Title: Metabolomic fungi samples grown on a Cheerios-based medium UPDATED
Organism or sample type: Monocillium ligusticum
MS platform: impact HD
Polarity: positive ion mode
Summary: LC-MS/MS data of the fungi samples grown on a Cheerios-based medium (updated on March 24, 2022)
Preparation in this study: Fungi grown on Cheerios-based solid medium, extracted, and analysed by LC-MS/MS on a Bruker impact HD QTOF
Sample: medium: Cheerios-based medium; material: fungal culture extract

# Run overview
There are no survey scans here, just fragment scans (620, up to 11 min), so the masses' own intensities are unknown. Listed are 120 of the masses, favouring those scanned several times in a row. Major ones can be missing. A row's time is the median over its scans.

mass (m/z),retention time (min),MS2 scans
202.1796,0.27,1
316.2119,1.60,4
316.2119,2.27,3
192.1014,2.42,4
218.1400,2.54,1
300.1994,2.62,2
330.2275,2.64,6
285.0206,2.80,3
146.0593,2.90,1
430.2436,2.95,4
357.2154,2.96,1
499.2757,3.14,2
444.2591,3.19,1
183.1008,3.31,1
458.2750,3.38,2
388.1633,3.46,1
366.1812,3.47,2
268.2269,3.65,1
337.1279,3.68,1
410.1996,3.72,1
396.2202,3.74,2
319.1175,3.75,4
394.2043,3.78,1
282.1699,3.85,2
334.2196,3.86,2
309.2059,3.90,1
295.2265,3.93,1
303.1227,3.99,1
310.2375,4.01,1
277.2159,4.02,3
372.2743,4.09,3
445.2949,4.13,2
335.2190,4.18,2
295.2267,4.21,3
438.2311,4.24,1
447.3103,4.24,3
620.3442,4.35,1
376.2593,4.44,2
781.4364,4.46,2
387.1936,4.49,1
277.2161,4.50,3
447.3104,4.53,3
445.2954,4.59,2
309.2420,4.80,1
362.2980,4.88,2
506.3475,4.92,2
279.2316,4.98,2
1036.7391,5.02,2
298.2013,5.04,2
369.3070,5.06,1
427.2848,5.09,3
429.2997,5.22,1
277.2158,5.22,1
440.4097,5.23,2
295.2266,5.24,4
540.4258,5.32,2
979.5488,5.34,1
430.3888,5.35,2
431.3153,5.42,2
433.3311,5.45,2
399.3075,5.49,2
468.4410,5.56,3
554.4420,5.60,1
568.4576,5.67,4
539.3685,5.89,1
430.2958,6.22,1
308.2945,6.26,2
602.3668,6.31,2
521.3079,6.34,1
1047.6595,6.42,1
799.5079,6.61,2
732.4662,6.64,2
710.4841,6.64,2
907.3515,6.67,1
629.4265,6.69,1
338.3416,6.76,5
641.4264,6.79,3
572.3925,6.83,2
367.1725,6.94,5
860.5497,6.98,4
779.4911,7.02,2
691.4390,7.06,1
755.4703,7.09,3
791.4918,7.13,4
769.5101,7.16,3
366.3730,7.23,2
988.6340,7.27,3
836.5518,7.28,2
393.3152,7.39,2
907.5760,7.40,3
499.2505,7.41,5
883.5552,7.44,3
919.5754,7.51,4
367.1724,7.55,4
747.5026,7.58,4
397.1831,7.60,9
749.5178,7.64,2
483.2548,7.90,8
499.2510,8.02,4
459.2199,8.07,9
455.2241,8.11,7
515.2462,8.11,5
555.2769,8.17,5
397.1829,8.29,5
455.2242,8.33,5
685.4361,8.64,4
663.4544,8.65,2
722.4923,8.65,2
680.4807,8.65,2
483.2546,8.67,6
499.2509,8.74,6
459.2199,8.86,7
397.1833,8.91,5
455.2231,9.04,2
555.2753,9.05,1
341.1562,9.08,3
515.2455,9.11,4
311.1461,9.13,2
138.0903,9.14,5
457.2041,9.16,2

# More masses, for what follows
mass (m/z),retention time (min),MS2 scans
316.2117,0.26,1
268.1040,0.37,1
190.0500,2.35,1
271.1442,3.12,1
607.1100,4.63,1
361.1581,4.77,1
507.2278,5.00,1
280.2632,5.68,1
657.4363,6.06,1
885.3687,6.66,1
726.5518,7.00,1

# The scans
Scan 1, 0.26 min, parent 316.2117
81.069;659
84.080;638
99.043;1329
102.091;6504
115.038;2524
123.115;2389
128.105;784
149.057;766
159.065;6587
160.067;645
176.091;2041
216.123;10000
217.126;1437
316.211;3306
Tentatively COC(=O)CCC(=O)OCCN1C(C)(C)CC(O)CC1(C)C (C16H29NO5, [M+H]+).
Peak assignments:
81.069 C6H9+
84.080 C5H10N+
99.043 C5H7O2+
102.091 C5H12NO+
115.038 C5H7O3+
159.065 C7H11O4+
176.091 C7H14NO4+
216.123 C10H18NO4+
316.211 C16H30NO5+ (precursor)
Chance of each structure for C16H29NO5 [M+H]+:
COC(=O)CCC(=O)OCCN1C(C)(C)CC(O)CC1(C)C (0.59)
none of these (0.41)

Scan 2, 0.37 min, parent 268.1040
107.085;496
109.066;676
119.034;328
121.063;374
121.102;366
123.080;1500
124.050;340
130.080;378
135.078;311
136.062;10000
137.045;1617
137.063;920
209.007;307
Likely Adenosine, Nc1ncnc2c1ncn2C1OC(CO)C(O)C1O (C10H13N5O4, [M+H]+).
Peak assignments:
136.062 C5H6N5+ protonated adenine
137.045 C5H5N4O+
Chance of each structure for C10H13N5O4 [M+H]+:
Adenosine, Nc1ncnc2c1ncn2C1OC(CO)C(O)C1O (0.88)
none of these (0.12)

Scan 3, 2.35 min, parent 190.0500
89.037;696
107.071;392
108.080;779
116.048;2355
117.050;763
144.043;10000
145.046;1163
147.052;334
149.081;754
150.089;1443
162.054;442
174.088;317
Tentatively Kynurenic acid, O=C(O)c1cc(=O)c2ccccc2[nH]1 (C10H7NO3, [M+H]+). The call may need more than this one scan.
Peak assignments:
116.048 C8H6N+
144.043 C9H6NO+
162.054 C9H8NO2+
Chance of each structure for C10H7NO3 [M+H]+:
Kynurenic acid, O=C(O)c1cc(=O)c2ccccc2[nH]1 (0.58)
none of these (0.42)

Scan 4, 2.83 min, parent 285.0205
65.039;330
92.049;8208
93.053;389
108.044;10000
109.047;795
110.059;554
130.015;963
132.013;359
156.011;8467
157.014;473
[M+H]+ of Sulfachloropyridazine (C10H9ClN4O2S); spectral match. n1nc(Cl)ccc1NS(=O)(=O)c1ccc(N)cc1.
Peak assignments:
92.049 C6H6N+ (*c1ccc(N)cc1)
108.044 C6H6NO+
110.059 C6H8NO+
130.015 C4H5ClN3+ (*Nc1ccc(Cl)nn1)
156.011 C6H6NO2S+ (*S(=O)(=O)c1ccc(N)cc1)

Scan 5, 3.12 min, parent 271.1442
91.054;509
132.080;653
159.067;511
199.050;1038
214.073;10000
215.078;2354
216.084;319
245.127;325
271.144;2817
[M+H]+ of Quinolactacin A (C16H18N2O2); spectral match. CCC(C)C1NC(=O)c2c1n(C)c1ccccc1c2=O.
Peak assignments:
199.050 C11H7N2O2+
214.073 C12H10N2O2+•
271.144 C16H19N2O2+ (precursor)

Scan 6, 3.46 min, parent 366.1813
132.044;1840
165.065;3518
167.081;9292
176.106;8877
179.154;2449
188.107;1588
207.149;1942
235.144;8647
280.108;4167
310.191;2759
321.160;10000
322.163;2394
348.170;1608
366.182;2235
Level 2: Brevianamide A | C21H23N3O3 | [M+H]+ | c1ccc2c(c1)NC1(CC34NC(=O)C5(CCCN5C3=O)CC4C1(C)C)C2=O.
Peak assignments:
132.044 C8H6NO+
165.065 C8H9N2O2+
167.081 C8H11N2O2+
176.106 C11H14NO+
179.154 C11H19N2+
188.107 C12H14NO+
207.149 C12H19N2O+
235.144 C13H19N2O2+
310.191 C19H24N3O+
321.160 C20H21N2O2+
348.170 C21H22N3O2+
366.182 C21H24N3O3+ (precursor)

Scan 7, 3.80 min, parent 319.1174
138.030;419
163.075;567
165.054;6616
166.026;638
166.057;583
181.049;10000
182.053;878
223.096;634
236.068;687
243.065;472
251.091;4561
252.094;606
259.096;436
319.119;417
Level 2: Dechlorogriseofulvin | C17H18O6 | [M+H]+ | O1c2cc(OC)cc(OC)c2C(=O)C12C(OC)=CC(=O)CC2C.
Peak assignments:
163.075 C10H11O2+
165.054 C9H9O3+
181.049 C9H9O4+
223.096 C12H15O4+
243.065 C14H11O4+
251.091 C13H15O5+
259.096 C15H15O4+
319.119 C17H19O6+ (precursor)

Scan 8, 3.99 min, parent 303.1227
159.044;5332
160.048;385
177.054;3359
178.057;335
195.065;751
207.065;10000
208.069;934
Likely mycophenolic acid, COc1c(C)c2c(c(O)c1CC=C(C)CCC(=O)O)C(=O)OC2 (C17H20O6, [M+H-H2O]+).
Peak assignments:
159.044 C10H7O2+
177.054 C10H9O3+
195.065 C10H11O4+ (*c1c(O)c2c(c(C)c1OC)COC2=O)
207.065 C11H11O4+ (*Cc1c(O)c2c(c(C)c1OC)COC2=O)
Chance of each structure for C17H20O6 [M+H-H2O]+:
mycophenolic acid, COc1c(C)c2c(c(O)c1CC=C(C)CCC(=O)O)C(=O)OC2 (0.88)
COc1c(C)c2c(c(O)c1CC=C(C)CCC(=O)O)CC(=O)O2 (0.03)
none of these (0.09)

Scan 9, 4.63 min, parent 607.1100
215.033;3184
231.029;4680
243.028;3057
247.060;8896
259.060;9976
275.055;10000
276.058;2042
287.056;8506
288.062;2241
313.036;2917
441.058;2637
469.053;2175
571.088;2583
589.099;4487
C30H22O14, [M+H]+: Xanthoepocin 130120 or an isomer (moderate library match). COC12OC1(C13OC1(OC)C(=O)c1cc4cc(C)oc(=O)c4c(O)c1C3O)C(O)c1c(cc3cc(C)oc(=O)c3c1O)C2=O.
Peak assignments:
215.033 C12H7O4+
243.028 C13H7O5+
247.060 C13H11O5+
259.060 C14H11O5+
275.055 C14H11O6+
441.058 C25H13O8+

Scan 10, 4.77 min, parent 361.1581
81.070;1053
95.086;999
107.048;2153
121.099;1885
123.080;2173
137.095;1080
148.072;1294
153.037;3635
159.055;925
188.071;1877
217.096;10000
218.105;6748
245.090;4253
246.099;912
Formula C19H24N2O3S, ion [M+H]+. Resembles Fusaperazine E (CSC1C(=O)N(C)C(=Cc2ccc(OCC=C(C)C)cc2)C(=O)N1C) but not peak for peak; possibly an isomer.
Peak assignments:
107.048 C7H7O+
153.037 C8H9OS+
159.055 C9H7N2O+
217.096 C12H13N2O2+
218.105 C12H14N2O2+•
245.090 C13H13N2O3+

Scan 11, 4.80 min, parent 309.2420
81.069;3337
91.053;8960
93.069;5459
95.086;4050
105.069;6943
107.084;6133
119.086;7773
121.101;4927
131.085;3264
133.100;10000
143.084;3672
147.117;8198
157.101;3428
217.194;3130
Tentatively the lipid FA 18:3;O methyl ester (C19H32O3, [M+H]+).
Peak assignments:
81.069 C6H9+
91.053 C7H7+
93.069 C7H9+
95.086 C7H11+
105.069 C8H9+
119.086 C9H11+
121.101 C9H13+
131.085 C10H11+
133.100 C10H13+
143.084 C11H11+
147.117 C11H15+
157.101 C12H13+
217.194 C16H25+

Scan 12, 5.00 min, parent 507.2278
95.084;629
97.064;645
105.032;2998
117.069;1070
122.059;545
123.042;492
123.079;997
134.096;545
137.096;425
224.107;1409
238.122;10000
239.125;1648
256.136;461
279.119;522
Tentative: Asperphenamate (C32H30N2O4, [M+H]+), O=C(NC(COC(=O)C(Cc1ccccc1)NC(=O)c1ccccc1)Cc1ccccc1)c1ccccc1, or a close isomer.
Peak assignments:
105.032 C7H5O+
117.069 C9H9+
122.059 C7H8NO+
134.096 C9H12N+
224.107 C15H14NO+
238.122 C16H16NO+

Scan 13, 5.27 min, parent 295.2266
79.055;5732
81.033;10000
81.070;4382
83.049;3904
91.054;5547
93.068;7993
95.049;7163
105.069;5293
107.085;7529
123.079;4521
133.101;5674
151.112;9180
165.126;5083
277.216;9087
Level 3: C18H30O3 | [M+H]+ | FA 18:3;O or isomer. Only the carbons, unsaturation and extra oxygens of the chain are known.
Peak assignments:
81.033 C5H5O+
81.070 C6H9+
83.049 C5H7O+
91.054 C7H7+
95.049 C6H7O+
105.069 C8H9+
107.085 C8H11+
133.101 C10H13+
151.112 C10H15O+
277.216 C18H29O2+

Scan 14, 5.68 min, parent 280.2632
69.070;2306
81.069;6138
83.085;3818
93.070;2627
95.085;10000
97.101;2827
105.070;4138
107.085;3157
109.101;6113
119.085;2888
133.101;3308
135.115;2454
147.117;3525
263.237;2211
Tentatively the lipid FA 18:2 amide (C18H33NO, [M+H]+).
Peak assignments:
69.070 C5H9+
81.069 C6H9+
83.085 C6H11+
93.070 C7H9+
95.085 C7H11+
97.101 C7H13+
105.070 C8H9+
107.085 C8H11+
109.101 C8H13+
119.085 C9H11+
133.101 C10H13+
135.115 C10H15+
263.237 C18H31O+

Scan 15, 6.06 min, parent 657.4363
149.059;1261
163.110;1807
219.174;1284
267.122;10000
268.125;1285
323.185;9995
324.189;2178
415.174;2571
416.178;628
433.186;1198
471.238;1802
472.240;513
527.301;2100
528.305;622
Tentatively CC(C)(C)c1cc(CCC(=O)OCC(CO)(CO)COC(=O)CCc2cc(C(C)(C)C)c(O)c(C(C)(C)C)c2)cc(C(C)(C)C)c1O (C39H60O8, [M+H]+). Class: Benzene and substituted derivatives.
Peak assignments:
149.059 C9H9O2+
163.110 C11H15O+
219.174 C15H23O+
267.122 C14H19O5+
323.185 C18H27O5+
415.174 C23H27O7+
471.238 C27H35O7+
Chance of each structure for C39H60O8 [M+H]+:
CC(C)(C)c1cc(CCC(=O)OCC(CO)(CO)COC(=O)CCc2cc(C(C)(C)C)c(O)c(C(C)(C)C)c2)cc(C(C)(C)C)c1O (0.65)
CC(C)(C)c1cc(CCC(=O)OCC(C)(COC(=O)CCc2cc(C(C)(C)C)c(O)c(C(C)(C)C)c2)C(O)O)cc(C(C)(C)C)c1O (0.07)
none of these (0.28)

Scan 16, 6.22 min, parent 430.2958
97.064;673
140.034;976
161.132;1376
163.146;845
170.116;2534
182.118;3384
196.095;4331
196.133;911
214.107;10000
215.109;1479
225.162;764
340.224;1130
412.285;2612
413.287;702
[M+H]+ of C26H39NO4; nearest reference CCC(C)c1c(O)c(C(=O)C2C3C(C)CC(C)CC3C=CC2C2(C)OC2C)c(O)n1C, or a close isomer.
Peak assignments:
97.064 C6H9O+
140.034 C6H6NO3+
161.132 C12H17+
163.146 C12H19+
170.116 C9H16NO2+
182.118 C10H16NO2+
196.095 C10H14NO3+
196.133 C11H18NO2+
214.107 C10H16NO4+
225.162 C17H21+
340.224 C22H30NO2+

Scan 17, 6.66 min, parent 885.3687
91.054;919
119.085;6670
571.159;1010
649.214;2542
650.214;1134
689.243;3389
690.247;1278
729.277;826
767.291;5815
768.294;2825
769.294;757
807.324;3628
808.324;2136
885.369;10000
Tentatively CC(C)(c1ccccc1)c1ccc(OP2(=O)OCC3(CO2)COP(=O)(Oc2ccc(C(C)(C)c4ccccc4)cc2C(C)(C)c2ccccc2)OC3)c(C(C)(C)c2ccccc2)c1 (C53H58O8P2, [M+H]+).
Peak assignments:
91.054 C7H7+
119.085 C9H11+
649.214 C42H34O5P+
689.243 C45H38O5P+
767.291 C51H44O5P+
808.324 C47H54O8P2+•
885.369 C53H59O8P2+ (precursor)
Chance of each structure for C53H58O8P2 [M+H]+:
CC(C)(c1ccccc1)c1ccc(OP2(=O)OCC3(CO2)COP(=O)(Oc2ccc(C(C)(C)c4ccccc4)cc2C(C)(C)c2ccccc2)OC3)c(C(C)(C)c2ccccc2)c1 (0.55)
none of these (0.45)

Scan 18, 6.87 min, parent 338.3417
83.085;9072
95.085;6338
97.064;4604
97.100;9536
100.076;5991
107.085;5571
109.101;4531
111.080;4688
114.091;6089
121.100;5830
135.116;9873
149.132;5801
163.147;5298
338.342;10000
Lipid FA 22:1 amide (C22H43NO, [M+H]+), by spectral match. Double-bond position and branching are not determined.
Peak assignments:
83.085 C6H11+
95.085 C7H11+
97.064 C6H9O+
97.100 C7H13+
100.076 C5H10NO+
107.085 C8H11+
109.101 C8H13+
111.080 C7H11O+
114.091 C6H12NO+
121.100 C9H13+
135.116 C10H15+
149.132 C11H17+
163.147 C12H19+
338.342 C22H44NO+ (precursor)

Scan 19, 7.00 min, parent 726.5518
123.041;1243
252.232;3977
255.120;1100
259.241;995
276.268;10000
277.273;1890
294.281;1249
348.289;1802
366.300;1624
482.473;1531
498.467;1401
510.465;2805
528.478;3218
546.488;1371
Likely the lipid HexCer 35:3;O3 (C41H75NO9, [M+H]+).
Peak assignments:
252.232 C16H30NO+
259.241 C19H31+
276.268 C19H34N+
348.289 C22H38NO2+
366.300 C22H40NO3+
498.467 C34H60NO+
546.488 C35H64NO3+

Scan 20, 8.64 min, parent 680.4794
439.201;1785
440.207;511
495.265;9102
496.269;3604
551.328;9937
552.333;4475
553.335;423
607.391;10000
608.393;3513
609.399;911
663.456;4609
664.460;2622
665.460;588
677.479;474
Likely Tris(2,4-di-tert-butylphenyl)phosphate, CC(C)(C)c1ccc(OP(=O)(Oc2ccc(C(C)(C)C)cc2C(C)(C)C)Oc2ccc(C(C)(C)C)cc2C(C)(C)C)c(C(C)(C)C)c1 (C42H63O4P, [M+NH4]+).
Peak assignments:
439.201 C26H32O4P+
495.265 C30H40O4P+
551.328 C34H48O4P+
607.391 C38H56O4P+
664.460 C42H65O4P+•
Chance of each structure for C42H63O4P [M+NH4]+:
Tris(2,4-di-tert-butylphenyl)phosphate, CC(C)(C)c1ccc(OP(=O)(Oc2ccc(C(C)(C)C)cc2C(C)(C)C)Oc2ccc(C(C)(C)C)cc2C(C)(C)C)c(C(C)(C)C)c1 (0.80)
none of these (0.20)

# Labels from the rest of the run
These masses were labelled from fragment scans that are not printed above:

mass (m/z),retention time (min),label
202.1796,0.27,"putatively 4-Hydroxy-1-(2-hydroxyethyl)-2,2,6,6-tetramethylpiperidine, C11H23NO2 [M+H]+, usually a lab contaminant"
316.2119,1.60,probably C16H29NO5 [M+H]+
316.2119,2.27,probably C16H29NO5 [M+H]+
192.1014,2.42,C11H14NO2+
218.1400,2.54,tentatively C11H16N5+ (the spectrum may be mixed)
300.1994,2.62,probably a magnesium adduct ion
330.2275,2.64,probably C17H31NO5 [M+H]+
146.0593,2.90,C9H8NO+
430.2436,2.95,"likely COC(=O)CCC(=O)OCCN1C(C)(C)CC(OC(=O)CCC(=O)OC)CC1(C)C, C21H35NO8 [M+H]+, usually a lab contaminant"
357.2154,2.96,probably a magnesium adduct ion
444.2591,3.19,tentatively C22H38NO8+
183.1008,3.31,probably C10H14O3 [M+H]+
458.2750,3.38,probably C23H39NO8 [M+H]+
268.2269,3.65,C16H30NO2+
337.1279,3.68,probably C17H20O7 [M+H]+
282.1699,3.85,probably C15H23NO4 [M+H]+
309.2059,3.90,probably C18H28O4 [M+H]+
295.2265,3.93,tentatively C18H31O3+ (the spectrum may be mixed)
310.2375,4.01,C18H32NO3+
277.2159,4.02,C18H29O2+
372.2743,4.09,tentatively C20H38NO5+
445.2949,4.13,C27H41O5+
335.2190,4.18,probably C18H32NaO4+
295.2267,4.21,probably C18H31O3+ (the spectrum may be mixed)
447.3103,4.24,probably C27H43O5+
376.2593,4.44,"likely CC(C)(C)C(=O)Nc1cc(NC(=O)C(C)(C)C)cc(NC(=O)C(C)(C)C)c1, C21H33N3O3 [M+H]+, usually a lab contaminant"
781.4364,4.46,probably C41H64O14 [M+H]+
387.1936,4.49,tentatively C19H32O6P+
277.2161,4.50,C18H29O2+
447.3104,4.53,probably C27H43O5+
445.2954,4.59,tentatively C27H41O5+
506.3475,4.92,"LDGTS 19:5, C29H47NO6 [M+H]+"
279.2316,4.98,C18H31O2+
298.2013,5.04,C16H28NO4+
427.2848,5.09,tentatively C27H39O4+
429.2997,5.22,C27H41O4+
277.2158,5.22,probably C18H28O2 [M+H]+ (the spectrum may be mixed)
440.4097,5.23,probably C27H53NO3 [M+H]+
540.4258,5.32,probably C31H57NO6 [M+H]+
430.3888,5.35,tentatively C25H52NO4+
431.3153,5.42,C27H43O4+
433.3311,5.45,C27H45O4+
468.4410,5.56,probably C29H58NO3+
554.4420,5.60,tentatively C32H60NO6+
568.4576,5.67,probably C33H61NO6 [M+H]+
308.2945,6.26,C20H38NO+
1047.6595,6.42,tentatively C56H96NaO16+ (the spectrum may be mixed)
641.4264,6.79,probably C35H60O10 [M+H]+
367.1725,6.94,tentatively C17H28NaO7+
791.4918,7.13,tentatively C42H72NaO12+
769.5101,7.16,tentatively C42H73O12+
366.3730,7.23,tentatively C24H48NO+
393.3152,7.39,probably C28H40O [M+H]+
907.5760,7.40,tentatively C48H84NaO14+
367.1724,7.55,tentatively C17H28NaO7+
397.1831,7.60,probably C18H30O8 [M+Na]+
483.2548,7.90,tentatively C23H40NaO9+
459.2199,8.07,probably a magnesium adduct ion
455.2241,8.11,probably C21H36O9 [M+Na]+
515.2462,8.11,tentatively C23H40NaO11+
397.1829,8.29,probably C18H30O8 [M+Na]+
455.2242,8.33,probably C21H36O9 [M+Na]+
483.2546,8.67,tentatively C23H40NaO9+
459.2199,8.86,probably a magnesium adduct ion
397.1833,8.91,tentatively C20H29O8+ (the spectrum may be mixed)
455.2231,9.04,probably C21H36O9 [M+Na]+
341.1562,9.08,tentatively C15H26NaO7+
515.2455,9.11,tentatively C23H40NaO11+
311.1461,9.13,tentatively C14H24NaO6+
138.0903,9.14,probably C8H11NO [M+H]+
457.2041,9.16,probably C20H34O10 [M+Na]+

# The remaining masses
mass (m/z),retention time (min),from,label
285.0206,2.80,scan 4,"putatively Sulfachloropyridazine, C10H9ClN4O2S [M+H]+, often an added standard"
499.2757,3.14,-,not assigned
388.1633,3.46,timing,probably [M+Na]+ of the molecule that gives 366.1812 (putatively Brevianamide A)
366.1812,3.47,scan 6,"putatively Brevianamide A, C21H23N3O3 [M+H]+"
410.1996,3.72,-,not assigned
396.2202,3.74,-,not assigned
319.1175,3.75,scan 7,"putatively Dechlorogriseofulvin, C17H18O6 [M+H]+"
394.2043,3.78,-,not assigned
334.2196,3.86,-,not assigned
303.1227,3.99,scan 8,"likely mycophenolic acid, C17H20O6 [M+H-H2O]+"
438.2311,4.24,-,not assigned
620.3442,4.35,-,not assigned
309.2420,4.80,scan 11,"tentatively FA 18:3;O methyl ester, C19H32O3 [M+H]+"
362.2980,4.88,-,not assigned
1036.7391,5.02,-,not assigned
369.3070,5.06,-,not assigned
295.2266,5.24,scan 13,"tentatively FA 18:3;O or an isomer, C18H30O3 [M+H]+"
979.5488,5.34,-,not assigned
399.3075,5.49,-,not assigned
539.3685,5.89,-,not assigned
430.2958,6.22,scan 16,"tentatively CCC(C)c1c(O)c(C(=O)C2C3C(C)CC(C)CC3C=CC2C2(C)OC2C)c(O)n1C or an isomer, C26H39NO4 [M+H]+"
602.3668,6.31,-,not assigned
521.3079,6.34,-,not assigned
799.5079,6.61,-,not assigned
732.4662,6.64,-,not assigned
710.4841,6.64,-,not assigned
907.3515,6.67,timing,"probably [M+Na]+ of the molecule that gives 885.3687 (C53H58O8P2), usually a lab contaminant"
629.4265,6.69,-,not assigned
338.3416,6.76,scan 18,"putatively FA 22:1 amide, C22H43NO [M+H]+, usually a lab contaminant"
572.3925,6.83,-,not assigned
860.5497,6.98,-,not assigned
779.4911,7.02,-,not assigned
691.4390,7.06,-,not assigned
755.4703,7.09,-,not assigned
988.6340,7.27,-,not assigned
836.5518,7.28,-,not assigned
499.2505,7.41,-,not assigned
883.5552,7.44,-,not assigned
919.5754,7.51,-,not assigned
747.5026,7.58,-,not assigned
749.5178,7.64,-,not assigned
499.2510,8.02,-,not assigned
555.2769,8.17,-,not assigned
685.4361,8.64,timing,"probably [M+Na]+ of the molecule that gives 680.4807 (likely Tris(2,4-di-tert-butylphenyl)phosphate), usually a lab contaminant"
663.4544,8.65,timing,"probably [M+H]+ of the molecule that gives 680.4807 (likely Tris(2,4-di-tert-butylphenyl)phosphate), usually a lab contaminant"
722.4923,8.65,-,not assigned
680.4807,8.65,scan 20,"likely Tris(2,4-di-tert-butylphenyl)phosphate, C42H63O4P [M+NH4]+, usually a lab contaminant"
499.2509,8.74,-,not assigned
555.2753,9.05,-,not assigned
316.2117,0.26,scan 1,"tentatively COC(=O)CCC(=O)OCCN1C(C)(C)CC(O)CC1(C)C, C16H29NO5 [M+H]+, usually a lab contaminant"
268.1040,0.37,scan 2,"likely Adenosine, C10H13N5O4 [M+H]+"
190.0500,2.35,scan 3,"tentatively Kynurenic acid, C10H7NO3 [M+H]+"
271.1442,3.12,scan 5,"putatively Quinolactacin A, C16H18N2O2 [M+H]+"
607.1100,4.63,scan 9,"tentatively Xanthoepocin 130120 or an isomer, C30H22O14 [M+H]+"
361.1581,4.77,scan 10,"tentatively Fusaperazine E or an isomer, C19H24N2O3S [M+H]+"
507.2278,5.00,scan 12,"tentatively Asperphenamate or an isomer, C32H30N2O4 [M+H]+"
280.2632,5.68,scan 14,"tentatively FA 18:2 amide, C18H33NO [M+H]+"
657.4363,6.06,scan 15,"tentatively CC(C)(C)c1cc(CCC(=O)OCC(CO)(CO)COC(=O)CCc2cc(C(C)(C)C)c(O)c(C(C)(C)C)c2)cc(C(C)(C)C)c1O, C39H60O8 [M+H]+, usually a lab contaminant"
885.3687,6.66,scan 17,"tentatively CC(C)(c1ccccc1)c1ccc(OP2(=O)OCC3(CO2)COP(=O)(Oc2ccc(C(C)(C)c4ccccc4)cc2C(C)(C)c2ccccc2)OC3)c(C(C)(C)c2ccccc2)c1, C53H58O8P2 [M+H]+, usually a lab contaminant"
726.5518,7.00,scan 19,"likely HexCer 35:3;O3, C41H75NO9 [M+H]+"

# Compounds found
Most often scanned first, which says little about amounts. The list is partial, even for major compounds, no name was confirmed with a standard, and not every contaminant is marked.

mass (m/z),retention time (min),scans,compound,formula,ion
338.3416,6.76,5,"putatively FA 22:1 amide, usually a lab contaminant",C22H43NO,[M+H]+
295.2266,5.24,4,tentatively FA 18:3;O or an isomer,C18H30O3,[M+H]+
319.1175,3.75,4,putatively Dechlorogriseofulvin,C17H18O6,[M+H]+
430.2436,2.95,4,"likely COC(=O)CCC(=O)OCCN1C(C)(C)CC(OC(=O)CCC(=O)OC)CC1(C)C, usually a lab contaminant",C21H35NO8,[M+H]+
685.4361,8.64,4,"likely Tris(2,4-di-tert-butylphenyl)phosphate, usually a lab contaminant",C42H63O4P,probably [M+Na]+
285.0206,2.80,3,"putatively Sulfachloropyridazine, often an added standard",C10H9ClN4O2S,[M+H]+
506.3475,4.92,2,LDGTS 19:5,C29H47NO6,[M+H]+
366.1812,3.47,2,putatively Brevianamide A,C21H23N3O3,[M+H]+
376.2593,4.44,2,"likely CC(C)(C)C(=O)Nc1cc(NC(=O)C(C)(C)C)cc(NC(=O)C(C)(C)C)c1, usually a lab contaminant",C21H33N3O3,[M+H]+
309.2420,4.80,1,tentatively FA 18:3;O methyl ester,C19H32O3,[M+H]+
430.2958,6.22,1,tentatively CCC(C)c1c(O)c(C(=O)C2C3C(C)CC(C)CC3C=CC2C2(C)OC2C)c(O)n1C or an isomer,C26H39NO4,[M+H]+
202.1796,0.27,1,"putatively 4-Hydroxy-1-(2-hydroxyethyl)-2,2,6,6-tetramethylpiperidine, usually a lab contaminant",C11H23NO2,[M+H]+
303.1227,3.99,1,likely mycophenolic acid,C17H20O6,[M+H-H2O]+
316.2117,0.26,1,"tentatively COC(=O)CCC(=O)OCCN1C(C)(C)CC(O)CC1(C)C, usually a lab contaminant",C16H29NO5,[M+H]+
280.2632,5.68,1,tentatively FA 18:2 amide,C18H33NO,[M+H]+
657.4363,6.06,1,"tentatively CC(C)(C)c1cc(CCC(=O)OCC(CO)(CO)COC(=O)CCc2cc(C(C)(C)C)c(O)c(C(C)(C)C)c2)cc(C(C)(C)C)c1O, usually a lab contaminant",C39H60O8,[M+H]+
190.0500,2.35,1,tentatively Kynurenic acid,C10H7NO3,[M+H]+
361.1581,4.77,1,tentatively Fusaperazine E or an isomer,C19H24N2O3S,[M+H]+
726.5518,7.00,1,likely HexCer 35:3;O3,C41H75NO9,[M+H]+
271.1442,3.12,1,putatively Quinolactacin A,C16H18N2O2,[M+H]+
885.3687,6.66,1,"tentatively CC(C)(c1ccccc1)c1ccc(OP2(=O)OCC3(CO2)COP(=O)(Oc2ccc(C(C)(C)c4ccccc4)cc2C(C)(C)c2ccccc2)OC3)c(C(C)(C)c2ccccc2)c1, usually a lab contaminant",C53H58O8P2,[M+H]+
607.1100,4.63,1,tentatively Xanthoepocin 130120 or an isomer,C30H22O14,[M+H]+
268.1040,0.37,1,likely Adenosine,C10H13N5O4,[M+H]+
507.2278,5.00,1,tentatively Asperphenamate or an isomer,C32H30N2O4,[M+H]+